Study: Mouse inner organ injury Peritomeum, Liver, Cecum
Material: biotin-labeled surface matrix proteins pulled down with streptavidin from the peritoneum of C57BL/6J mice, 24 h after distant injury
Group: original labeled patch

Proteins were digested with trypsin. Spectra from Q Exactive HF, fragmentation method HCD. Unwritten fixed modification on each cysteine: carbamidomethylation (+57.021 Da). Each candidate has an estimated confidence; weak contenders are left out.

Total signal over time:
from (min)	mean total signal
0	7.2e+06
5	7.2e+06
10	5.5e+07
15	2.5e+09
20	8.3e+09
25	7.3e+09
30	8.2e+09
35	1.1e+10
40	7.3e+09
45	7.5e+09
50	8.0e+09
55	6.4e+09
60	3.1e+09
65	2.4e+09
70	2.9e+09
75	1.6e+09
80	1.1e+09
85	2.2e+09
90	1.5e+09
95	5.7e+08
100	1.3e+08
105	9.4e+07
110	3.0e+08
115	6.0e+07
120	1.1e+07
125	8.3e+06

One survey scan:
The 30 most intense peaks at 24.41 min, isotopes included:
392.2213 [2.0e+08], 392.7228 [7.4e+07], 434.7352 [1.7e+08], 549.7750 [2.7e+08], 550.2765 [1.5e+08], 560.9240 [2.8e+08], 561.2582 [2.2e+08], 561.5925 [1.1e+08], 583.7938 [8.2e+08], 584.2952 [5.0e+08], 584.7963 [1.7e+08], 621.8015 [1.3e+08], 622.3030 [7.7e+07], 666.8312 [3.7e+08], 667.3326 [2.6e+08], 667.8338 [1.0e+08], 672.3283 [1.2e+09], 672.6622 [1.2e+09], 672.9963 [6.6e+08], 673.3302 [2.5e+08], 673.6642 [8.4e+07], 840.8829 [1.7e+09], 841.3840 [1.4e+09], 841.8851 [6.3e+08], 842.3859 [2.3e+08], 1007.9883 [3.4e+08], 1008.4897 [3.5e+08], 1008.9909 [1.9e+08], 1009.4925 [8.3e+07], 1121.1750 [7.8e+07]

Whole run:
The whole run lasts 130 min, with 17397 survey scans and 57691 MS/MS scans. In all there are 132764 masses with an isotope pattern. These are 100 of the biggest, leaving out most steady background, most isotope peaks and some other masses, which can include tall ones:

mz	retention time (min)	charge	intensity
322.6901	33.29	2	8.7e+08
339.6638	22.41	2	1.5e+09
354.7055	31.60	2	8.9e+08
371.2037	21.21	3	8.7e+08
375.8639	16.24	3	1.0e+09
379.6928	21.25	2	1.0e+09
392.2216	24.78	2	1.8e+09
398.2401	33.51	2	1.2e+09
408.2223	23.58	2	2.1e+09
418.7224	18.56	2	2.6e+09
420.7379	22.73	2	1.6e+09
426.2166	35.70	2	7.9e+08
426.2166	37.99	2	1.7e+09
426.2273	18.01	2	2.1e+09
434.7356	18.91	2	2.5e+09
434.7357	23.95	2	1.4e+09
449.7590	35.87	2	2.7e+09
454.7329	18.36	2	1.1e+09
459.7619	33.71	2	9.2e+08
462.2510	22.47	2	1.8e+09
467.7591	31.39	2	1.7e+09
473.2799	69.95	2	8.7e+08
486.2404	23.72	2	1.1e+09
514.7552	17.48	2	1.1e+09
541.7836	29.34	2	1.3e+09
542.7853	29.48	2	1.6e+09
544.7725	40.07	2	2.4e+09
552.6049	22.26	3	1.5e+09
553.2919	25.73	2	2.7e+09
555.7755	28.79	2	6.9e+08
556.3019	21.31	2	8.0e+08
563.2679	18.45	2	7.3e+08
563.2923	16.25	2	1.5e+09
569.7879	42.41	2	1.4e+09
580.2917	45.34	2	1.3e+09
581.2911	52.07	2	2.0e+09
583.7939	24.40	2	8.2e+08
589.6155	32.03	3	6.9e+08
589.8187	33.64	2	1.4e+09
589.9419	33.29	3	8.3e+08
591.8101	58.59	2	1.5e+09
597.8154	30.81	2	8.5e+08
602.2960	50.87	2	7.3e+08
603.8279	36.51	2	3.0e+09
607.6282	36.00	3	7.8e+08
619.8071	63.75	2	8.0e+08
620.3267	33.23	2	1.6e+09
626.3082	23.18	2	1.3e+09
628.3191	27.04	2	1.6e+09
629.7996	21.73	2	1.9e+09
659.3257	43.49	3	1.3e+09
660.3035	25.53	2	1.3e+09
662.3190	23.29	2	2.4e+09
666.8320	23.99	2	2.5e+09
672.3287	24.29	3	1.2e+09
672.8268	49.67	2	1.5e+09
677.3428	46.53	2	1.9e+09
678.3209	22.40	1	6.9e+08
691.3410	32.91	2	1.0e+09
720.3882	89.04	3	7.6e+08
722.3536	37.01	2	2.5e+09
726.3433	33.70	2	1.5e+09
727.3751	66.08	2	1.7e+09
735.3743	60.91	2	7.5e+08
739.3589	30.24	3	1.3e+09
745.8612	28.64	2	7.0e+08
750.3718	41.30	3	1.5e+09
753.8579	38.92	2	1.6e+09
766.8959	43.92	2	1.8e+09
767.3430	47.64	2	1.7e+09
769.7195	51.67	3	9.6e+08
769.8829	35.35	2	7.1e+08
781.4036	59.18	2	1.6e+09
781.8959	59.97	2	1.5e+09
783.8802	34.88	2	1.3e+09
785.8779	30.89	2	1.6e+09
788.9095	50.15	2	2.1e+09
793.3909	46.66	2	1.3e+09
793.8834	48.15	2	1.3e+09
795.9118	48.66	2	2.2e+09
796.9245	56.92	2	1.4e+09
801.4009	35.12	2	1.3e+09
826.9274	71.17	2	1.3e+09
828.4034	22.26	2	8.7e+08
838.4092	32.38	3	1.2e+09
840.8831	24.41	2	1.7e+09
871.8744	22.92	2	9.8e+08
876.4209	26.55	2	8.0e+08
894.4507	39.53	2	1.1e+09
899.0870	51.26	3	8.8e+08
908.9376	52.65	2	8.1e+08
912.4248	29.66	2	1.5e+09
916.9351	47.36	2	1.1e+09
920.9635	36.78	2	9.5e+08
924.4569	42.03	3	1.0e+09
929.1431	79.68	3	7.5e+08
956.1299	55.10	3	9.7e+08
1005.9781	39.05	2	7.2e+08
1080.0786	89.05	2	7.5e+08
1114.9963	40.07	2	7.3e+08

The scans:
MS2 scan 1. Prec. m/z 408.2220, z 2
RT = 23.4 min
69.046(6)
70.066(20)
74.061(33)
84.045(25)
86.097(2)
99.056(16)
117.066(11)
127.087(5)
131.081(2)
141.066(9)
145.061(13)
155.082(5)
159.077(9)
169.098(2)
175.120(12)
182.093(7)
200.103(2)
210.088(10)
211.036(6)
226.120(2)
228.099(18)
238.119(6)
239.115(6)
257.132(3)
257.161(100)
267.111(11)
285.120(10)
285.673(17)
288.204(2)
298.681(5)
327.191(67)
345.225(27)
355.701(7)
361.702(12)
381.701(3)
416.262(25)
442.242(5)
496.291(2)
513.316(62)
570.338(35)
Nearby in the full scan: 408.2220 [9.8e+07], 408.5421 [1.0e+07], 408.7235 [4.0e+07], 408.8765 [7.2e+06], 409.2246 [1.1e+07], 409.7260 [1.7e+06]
Leading candidate: GSTGPAGIR (confidence 0.99)
Source protein: Collagen alpha-2(I) chain (Col1a2, Q01149)
Peak annotations:
175.120	y1 +R
288.204	y2 +I
345.225	y3 +G
416.262	y4 +A
513.316	y5 +P
257.161	y5^2+
570.338	y6 +G
285.673	y6^2+
145.061	b2 +GS
496.291	y5-17
327.191	y7-18^2+
228.099	b3-18
285.120	b4-18
117.066	a2
127.087	int. GP-28
131.081	int. TG-28
141.066	int. TG-18
155.082	int. GP
159.077	int. TG
169.098	int. PA
226.120	int. GPA
70.066	imm P
74.061	imm T
86.097	imm L/I

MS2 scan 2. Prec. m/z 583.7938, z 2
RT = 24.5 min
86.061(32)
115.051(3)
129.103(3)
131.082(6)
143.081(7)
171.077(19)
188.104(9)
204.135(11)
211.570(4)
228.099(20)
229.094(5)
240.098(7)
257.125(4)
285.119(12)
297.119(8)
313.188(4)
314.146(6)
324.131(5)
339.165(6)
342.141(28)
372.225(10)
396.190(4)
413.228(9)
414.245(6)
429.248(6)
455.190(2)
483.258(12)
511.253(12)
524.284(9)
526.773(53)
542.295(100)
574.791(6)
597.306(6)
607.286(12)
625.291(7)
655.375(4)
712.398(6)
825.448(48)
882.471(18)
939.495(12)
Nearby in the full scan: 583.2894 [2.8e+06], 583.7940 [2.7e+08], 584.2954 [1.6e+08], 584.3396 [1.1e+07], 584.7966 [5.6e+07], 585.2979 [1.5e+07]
Leading candidate: GGP[Oxidation]GGP[Oxidation]GLP[Oxidation]GPAGK (confidence 0.90)
Source protein: Collagen alpha-1(III) chain (Col3a1, P08121)
Peak annotations:
204.135	y2 +GK
372.225	y4 +PA
429.248	y5 +G
542.295	y6 +P[Oxidation]
655.375	y7 +L
712.398	y8 +G
825.448	y9 +P[Oxidation]
413.228	y9^2+
882.471	y10 +G
939.495	y11 +G
526.773	y12^2+ +P[Oxidation]
115.051	b2 +GG
228.099	b3 +P[Oxidation]
285.119	b4 +G
342.141	b5 +G
455.190	b6 +P[Oxidation]
625.291	b8 +GL
129.103	y1-18
324.131	b5-18
607.286	b8-18
257.125	a4
314.146	a5
574.791	precursor-18^2+
143.081	int. GP[Oxidation]-28
171.077	int. GP[Oxidation]
339.165	int. P[Oxidation]GPA
396.190	int. P[Oxidation]GPAG
511.253	int. P[Oxidation]GGP[Oxidation]GL

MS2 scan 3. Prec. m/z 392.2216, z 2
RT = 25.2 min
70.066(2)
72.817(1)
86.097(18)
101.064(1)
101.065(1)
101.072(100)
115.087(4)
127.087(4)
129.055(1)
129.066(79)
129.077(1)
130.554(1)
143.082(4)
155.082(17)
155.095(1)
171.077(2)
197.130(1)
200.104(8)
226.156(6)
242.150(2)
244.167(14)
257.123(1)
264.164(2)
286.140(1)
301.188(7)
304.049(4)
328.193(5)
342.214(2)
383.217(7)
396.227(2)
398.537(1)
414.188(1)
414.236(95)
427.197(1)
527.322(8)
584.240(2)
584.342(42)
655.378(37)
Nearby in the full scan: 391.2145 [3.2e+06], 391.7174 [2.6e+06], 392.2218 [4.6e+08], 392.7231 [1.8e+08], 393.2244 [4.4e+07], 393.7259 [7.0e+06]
Leading candidate: QLSNPPK (confidence 0.65)
Source protein: Pro-epidermal growth factor (Egf, P01132), if the peptide is right
Peak annotations:
244.167	y2 +PK
655.378	y6
328.193	y6^2+
242.150	b2 +QL
226.156	y2-18
101.072	a1
301.188	a3
383.217	precursor-18^2+
70.066	imm P
86.097	imm L/I

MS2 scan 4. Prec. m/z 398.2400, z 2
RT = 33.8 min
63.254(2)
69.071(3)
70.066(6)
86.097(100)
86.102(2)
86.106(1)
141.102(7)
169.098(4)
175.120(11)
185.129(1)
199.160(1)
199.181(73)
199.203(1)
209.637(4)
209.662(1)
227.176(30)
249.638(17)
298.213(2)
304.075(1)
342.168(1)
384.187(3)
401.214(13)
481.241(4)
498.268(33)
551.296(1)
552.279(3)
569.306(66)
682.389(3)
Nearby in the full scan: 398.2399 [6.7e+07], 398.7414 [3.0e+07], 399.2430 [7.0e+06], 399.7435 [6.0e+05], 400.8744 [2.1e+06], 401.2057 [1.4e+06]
Leading candidate: IIAPPER (confidence 0.99)
Source protein: Actin, alpha skeletal muscle (Acta1, P68134) (or a close relative)
Peak annotations:
175.120	y1 +R
401.214	y3 +PE
498.268	y4 +P
249.638	y4^2+
569.306	y5 +A
682.389	y6 +I
227.176	b2 +II
298.213	b3 +A
384.187	y3-17
481.241	y4-17
551.296	y5-18
552.279	y5-17
199.181	a2
141.102	int. AP-28
169.098	int. AP
185.129	int. IA
70.066	imm P
86.097	imm L/I

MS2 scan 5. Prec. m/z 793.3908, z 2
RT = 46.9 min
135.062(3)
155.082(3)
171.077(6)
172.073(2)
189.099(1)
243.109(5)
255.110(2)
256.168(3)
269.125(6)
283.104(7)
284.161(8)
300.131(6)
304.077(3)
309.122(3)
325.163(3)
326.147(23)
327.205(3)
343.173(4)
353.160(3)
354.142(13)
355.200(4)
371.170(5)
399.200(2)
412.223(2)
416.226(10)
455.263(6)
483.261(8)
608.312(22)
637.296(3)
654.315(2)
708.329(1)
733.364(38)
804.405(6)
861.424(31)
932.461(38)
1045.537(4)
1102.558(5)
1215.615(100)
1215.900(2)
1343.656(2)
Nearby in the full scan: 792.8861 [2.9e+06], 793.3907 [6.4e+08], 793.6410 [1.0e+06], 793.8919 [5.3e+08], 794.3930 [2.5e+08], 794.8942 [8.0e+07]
Leading candidate: GANGAP[Oxidation]GIAGAP[Oxidation]GFP[Oxidation]GAR (confidence 0.75)
Source protein: Collagen alpha-1(I) chain (Col1a1, P11087), if the peptide is right
Peak annotations:
416.226	y4
733.364	y7 +P[Oxidation]GF
804.405	y8 +A
861.424	y9 +G
932.461	y10 +A
1045.537	y11 +I
1102.558	y12 +G
1215.615	y13 +P[Oxidation]
608.312	y13^2+
243.109	b3 +GAN
300.131	b4 +G
371.170	b5 +A
399.200	y4-17
283.104	b4-17
353.160	b5-18
354.142	b5-17
637.296	b8-17
708.329	b9-17
343.173	a5
171.077	int. P[Oxidation]G
172.073	int. NG
284.161	int. P[Oxidation]GI
355.200	int. AP[Oxidation]GI
412.223	int. P[Oxidation]GIAG
483.261	int. P[Oxidation]GIAGA

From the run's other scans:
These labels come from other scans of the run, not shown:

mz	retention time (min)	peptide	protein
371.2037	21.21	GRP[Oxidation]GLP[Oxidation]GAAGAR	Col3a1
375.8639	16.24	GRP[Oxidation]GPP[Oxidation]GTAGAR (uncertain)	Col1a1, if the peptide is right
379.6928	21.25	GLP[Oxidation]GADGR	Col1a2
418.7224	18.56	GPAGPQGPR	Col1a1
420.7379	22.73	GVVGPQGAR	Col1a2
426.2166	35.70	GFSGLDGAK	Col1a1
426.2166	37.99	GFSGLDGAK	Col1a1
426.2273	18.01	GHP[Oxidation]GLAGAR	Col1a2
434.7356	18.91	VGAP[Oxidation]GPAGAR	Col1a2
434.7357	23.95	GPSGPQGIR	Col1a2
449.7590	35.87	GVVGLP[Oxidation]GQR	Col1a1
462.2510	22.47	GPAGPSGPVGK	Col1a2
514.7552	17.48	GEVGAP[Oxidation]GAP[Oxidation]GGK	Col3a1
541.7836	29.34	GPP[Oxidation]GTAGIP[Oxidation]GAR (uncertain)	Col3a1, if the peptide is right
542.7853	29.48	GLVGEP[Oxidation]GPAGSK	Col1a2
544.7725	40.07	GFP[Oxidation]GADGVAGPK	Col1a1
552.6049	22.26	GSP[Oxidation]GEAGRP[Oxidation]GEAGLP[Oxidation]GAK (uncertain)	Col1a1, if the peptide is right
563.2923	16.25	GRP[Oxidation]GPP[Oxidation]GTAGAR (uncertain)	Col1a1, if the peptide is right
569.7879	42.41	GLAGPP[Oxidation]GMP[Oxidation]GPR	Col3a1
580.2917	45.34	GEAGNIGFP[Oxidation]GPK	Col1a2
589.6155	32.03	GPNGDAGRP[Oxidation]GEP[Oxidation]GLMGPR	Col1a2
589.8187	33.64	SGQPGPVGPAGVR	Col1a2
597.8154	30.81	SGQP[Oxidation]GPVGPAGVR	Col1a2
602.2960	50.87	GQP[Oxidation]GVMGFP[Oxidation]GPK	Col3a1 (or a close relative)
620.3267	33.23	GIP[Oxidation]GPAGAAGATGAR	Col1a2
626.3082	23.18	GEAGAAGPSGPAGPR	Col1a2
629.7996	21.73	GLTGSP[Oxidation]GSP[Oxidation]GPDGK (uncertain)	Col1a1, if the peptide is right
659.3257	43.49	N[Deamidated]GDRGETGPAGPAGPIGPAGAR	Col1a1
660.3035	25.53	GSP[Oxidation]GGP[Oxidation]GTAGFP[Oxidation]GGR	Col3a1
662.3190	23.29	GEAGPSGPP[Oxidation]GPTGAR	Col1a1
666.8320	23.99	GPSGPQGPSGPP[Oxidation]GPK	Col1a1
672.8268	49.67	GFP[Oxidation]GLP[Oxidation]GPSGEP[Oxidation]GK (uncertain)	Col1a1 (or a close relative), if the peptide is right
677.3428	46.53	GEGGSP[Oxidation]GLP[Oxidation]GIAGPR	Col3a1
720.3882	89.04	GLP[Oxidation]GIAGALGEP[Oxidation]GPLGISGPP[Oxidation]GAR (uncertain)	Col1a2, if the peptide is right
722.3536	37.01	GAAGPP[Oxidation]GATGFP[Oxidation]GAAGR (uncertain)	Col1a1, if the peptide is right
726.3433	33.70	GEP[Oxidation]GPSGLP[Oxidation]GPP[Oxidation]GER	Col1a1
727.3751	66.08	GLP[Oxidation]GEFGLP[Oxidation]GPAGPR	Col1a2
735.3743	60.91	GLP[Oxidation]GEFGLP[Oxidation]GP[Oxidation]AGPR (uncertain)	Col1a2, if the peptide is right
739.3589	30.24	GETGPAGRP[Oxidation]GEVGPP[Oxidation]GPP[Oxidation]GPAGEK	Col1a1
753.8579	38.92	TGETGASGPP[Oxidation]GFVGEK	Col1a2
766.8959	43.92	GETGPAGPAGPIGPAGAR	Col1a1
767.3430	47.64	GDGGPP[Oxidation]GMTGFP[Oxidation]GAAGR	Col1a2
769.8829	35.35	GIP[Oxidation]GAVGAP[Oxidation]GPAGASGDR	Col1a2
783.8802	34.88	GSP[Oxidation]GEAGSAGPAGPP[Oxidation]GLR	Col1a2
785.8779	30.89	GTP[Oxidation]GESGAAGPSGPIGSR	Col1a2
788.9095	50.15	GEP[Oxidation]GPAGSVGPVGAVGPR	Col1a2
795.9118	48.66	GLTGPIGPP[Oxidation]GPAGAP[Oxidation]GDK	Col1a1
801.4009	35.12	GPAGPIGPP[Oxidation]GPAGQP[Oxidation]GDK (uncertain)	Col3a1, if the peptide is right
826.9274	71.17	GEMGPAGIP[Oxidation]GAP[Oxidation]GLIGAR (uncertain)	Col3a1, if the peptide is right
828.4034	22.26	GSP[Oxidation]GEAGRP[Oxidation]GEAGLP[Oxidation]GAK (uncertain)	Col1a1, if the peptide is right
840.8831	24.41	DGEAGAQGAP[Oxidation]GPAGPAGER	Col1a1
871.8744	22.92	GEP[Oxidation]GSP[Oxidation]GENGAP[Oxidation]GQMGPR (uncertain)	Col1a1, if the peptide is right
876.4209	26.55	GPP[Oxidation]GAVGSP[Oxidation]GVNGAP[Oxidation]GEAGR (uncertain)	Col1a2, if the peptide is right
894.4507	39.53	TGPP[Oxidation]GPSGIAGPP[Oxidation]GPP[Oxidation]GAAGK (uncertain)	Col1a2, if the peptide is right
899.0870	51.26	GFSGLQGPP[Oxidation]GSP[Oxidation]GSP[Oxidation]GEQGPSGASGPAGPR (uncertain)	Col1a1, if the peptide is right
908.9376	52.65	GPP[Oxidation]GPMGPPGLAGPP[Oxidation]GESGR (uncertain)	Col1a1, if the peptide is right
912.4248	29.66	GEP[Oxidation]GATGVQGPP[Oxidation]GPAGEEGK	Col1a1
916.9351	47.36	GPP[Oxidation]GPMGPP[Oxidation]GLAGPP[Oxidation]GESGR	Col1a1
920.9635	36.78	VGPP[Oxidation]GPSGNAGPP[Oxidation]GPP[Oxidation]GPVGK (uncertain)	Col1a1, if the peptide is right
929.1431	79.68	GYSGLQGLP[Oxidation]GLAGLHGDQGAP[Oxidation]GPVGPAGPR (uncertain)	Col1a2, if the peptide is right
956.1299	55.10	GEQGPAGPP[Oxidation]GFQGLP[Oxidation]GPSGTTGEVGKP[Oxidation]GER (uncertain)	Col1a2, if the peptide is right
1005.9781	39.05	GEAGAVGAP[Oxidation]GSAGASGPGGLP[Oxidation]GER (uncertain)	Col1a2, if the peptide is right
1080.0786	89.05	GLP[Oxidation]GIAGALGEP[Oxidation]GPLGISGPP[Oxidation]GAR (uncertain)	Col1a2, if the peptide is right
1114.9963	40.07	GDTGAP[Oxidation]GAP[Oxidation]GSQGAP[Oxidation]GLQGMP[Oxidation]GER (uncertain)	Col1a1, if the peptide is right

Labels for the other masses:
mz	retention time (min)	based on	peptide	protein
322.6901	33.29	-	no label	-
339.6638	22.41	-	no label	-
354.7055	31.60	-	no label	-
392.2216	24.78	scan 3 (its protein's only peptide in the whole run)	QLSNPPK (uncertain)	Egf, if the peptide is right (rests on one peptide)
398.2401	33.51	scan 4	IIAPPER	Acta1 (or a close relative)
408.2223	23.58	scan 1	GSTGPAGIR	Col1a2
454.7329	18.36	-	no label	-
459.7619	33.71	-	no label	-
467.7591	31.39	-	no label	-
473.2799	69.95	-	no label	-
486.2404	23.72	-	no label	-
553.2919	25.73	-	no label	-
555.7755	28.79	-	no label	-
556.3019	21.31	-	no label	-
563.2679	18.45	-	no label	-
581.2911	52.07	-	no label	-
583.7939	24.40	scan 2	GGP[Oxidation]GGP[Oxidation]GLP[Oxidation]GPAGK	Col3a1
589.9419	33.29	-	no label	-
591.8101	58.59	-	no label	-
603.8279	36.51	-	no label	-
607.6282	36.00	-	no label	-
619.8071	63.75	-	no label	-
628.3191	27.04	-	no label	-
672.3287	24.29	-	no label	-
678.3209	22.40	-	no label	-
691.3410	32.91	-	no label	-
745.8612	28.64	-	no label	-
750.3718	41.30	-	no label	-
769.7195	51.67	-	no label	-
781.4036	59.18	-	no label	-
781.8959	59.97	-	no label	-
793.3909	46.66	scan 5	GANGAP[Oxidation]GIAGAP[Oxidation]GFP[Oxidation]GAR (uncertain)	Col1a1, if the peptide is right
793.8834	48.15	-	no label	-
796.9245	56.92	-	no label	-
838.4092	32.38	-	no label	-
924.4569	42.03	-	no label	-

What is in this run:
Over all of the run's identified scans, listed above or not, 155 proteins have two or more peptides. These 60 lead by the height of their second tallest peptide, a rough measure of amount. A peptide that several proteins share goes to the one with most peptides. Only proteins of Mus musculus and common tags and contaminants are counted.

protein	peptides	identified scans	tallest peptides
Collagen alpha-1(I) chain (Col1a1, P11087)	78	1074	2.7e+09 2.6e+09 2.5e+09
Collagen alpha-2(I) chain (Col1a2, Q01149)	93	641	2.5e+09 2.1e+09 2.1e+09
Collagen alpha-1(III) chain (Col3a1, P08121)	53	248	1.9e+09 1.4e+09 1.3e+09
Actin, alpha skeletal muscle (Acta1, P68134)	75	354	1.2e+09 7.8e+08 7.4e+08
Streptavidin (P22629, Streptomyces avidinii), a common contaminant	17	79	4.0e+08 2.9e+08 9.5e+07
Trypsin (P00761, Sus scrofa), a common contaminant	11	47	6.6e+08 2.9e+08 2.8e+08
Collagen alpha-1(V) chain (Col5a1, O88207)	24	71	2.8e+08 2.4e+08 1.5e+08
Collagen alpha-2(V) chain (Col5a2, Q3U962)	36	88	1.9e+08 1.5e+08 1.4e+08
Collagen alpha-2(VI) chain (Col6a2, Q02788)	28	56	9.3e+07 7.7e+07 6.4e+07
Myosin-4 (Myh4, Q5SX39)	122	285	7.8e+07 7.6e+07 6.1e+07
Collagen alpha-1(VI) chain (Col6a1, Q04857)	35	82	7.4e+07 6.9e+07 6.7e+07
Collagen alpha-1(II) chain (Col2a1, P28481)	27	47	9.4e+07 5.6e+07 5.4e+07
Collagen alpha-2(IV) chain (Col4a2, P08122)	18	37	5.3e+07 5.2e+07 2.2e+07
Collagen alpha-1(IV) chain (Col4a1, P02463)	13	20	5.9e+07 4.4e+07 1.7e+07
Collagen type V alpha 3 chain (Col5a3, Q9JLI2)	8	22	7.0e+07 3.7e+07 2.0e+07
Keratin, type II cytoskeletal 1 (KRT1, P04264, Homo sapiens), a common contaminant	24	38	3.6e+07 3.4e+07 2.5e+07
Collagen, type VI, alpha 3 (Col6a3, J3QQ16)	96	167	3.5e+07 3.3e+07 3.2e+07
Fibrillin-1 (Fbn1, Q61554)	43	56	4.3e+07 2.8e+07 2.7e+07
Myosin light chain 1/3, skeletal muscle isoform (Myl1, P05977)	11	17	2.8e+07 2.7e+07 1.7e+07
Keratin, type I cytoskeletal 9 (KRT9, P35527, Homo sapiens), a common contaminant	23	40	2.1e+07 1.9e+07 1.7e+07
Dermatopontin (Dpt, Q9QZZ6)	5	9	1.9e+07 1.9e+07 9.5e+06
Sarcoplasmic/endoplasmic reticulum calcium ATPase 1 (Atp2a1, Q8R429)	27	36	1.9e+07 1.6e+07 1.3e+07
Myosin-1 (Myh1, Q5SX40)	25	40	1.9e+07 1.5e+07 1.4e+07
Tropomyosin alpha-1 chain (Tpm1, P58771)	15	22	1.9e+07 1.5e+07 1.3e+07
Glyceraldehyde-3-phosphate dehydrogenase (Gapdh, P16858)	15	21	1.9e+07 1.4e+07 1.1e+07
Creatine kinase M-type (Ckm, P07310)	11	21	1.3e+07 1.3e+07 1.2e+07
Fibronectin (Fn1, P11276)	48	64	1.7e+07 1.1e+07 1.0e+07
Protein-glutamine gamma-glutamyltransferase 2 (Tgm2, P21981)	20	33	1.2e+07 1.1e+07 1.0e+07
Myosin regulatory light chain 11 (Myl11, P97457)	8	8	1.4e+07 1.1e+07 1.0e+07
Laminin subunit gamma-1 (Lamc1, P02468)	31	41	1.6e+07 1.0e+07 9.7e+06
Nidogen-1 (Nid1, P10493)	17	19	1.1e+07 1.0e+07 6.3e+06
Keratin, type I cytoskeletal 10 (Krt10, P02535), a common contaminant	11	13	1.6e+07 1.0e+07 9.9e+06
Albumin (Alb, P07724)	18	28	1.7e+07 9.1e+06 7.0e+06
Parvalbumin alpha (Pvalb, P32848)	9	13	9.1e+06 9.0e+06 9.0e+06
Basement membrane-specific heparan sulfate proteoglycan core protein (Hspg2, Q05793)	56	70	8.0e+06 7.9e+06 7.7e+06
Myosin-2 (Myh2, G3UW82)	13	14	8.4e+06 7.3e+06 7.2e+06
Titin (Ttn, A2ASS6)	473	503	6.6e+07 7.2e+06 6.1e+06
Fructose-bisphosphate aldolase A (Aldoa, P05064)	10	13	8.5e+06 7.2e+06 6.5e+06
Laminin subunit alpha-2 (Lama2, Q60675)	45	53	7.0e+06 6.8e+06 4.1e+06
Laminin subunit beta-2 (Lamb2, Q61292)	27	36	7.4e+06 6.2e+06 5.6e+06
Beta-globin (Hbb-bs, A8DUK4)	9	9	7.3e+06 6.2e+06 3.3e+06
Albumin (ALB, P02769, Bos taurus), a common contaminant	18	21	1.2e+07 5.7e+06 5.3e+06
Fibrinogen alpha chain (Fga, E9PV24)	12	15	7.1e+06 5.6e+06 5.3e+06
Troponin C, skeletal muscle (Tnnc2, P20801)	6	9	6.1e+06 5.6e+06 5.5e+06
Collagen alpha-1(XI) chain (Col11a1, Q61245)	4	5	2.1e+07 5.3e+06 6.9e+05
Lumican (Lum, P51885)	6	7	1.6e+07 5.0e+06 4.7e+06
Decorin (Dcn, P28654)	6	9	5.3e+06 4.7e+06 4.2e+06
trypsin (Try10, Q792Z1)	2	2	6.3e+06 4.5e+06
Laminin subunit beta-1 (Lamb1, P02469)	22	26	5.3e+06 4.4e+06 3.8e+06
Keratin, type I cytoskeletal 10 (KRT10, P13645, Homo sapiens), a common contaminant	8	12	4.9e+06 4.2e+06 2.9e+06
Keratin, type II cytoskeletal 2 epidermal (KRT2, P35908, Homo sapiens), a common contaminant	8	11	6.8e+06 4.2e+06 3.8e+06
Alpha-1-antitrypsin 1-2 (Serpina1b, P22599)	5	5	9.5e+06 4.2e+06 2.8e+06
Tropomyosin beta chain (Tpm2, P58774)	4	5	1.2e+07 3.9e+06 2.9e+06
Fibrinogen gamma chain (Fgg, Q8VCM7)	7	10	1.0e+07 3.8e+06 2.7e+06
Collagen alpha-2(XI) chain (Col11a2, Q64739)	3	3	5.2e+06 3.8e+06 8.7e+05
Keratin, type I cuticular Ha3-I (Krt33a, Q8K0Y2), a common contaminant	10	10	4.8e+06 3.6e+06 2.0e+06
Actin, cytoplasmic 2 (Actg1, P63260) (or a close relative)	4	8	1.1e+07 3.6e+06 2.3e+06
Hemoglobin subunit alpha (Hba, P01942)	4	4	5.1e+06 3.6e+06 1.6e+06
Transforming growth factor-beta-induced protein ig-h3 (Tgfbi, P82198)	11	12	4.3e+06 3.5e+06 2.4e+06
Mast cell carboxypeptidase A (Cpa3, P15089)	8	9	5.1e+06 3.4e+06 2.2e+06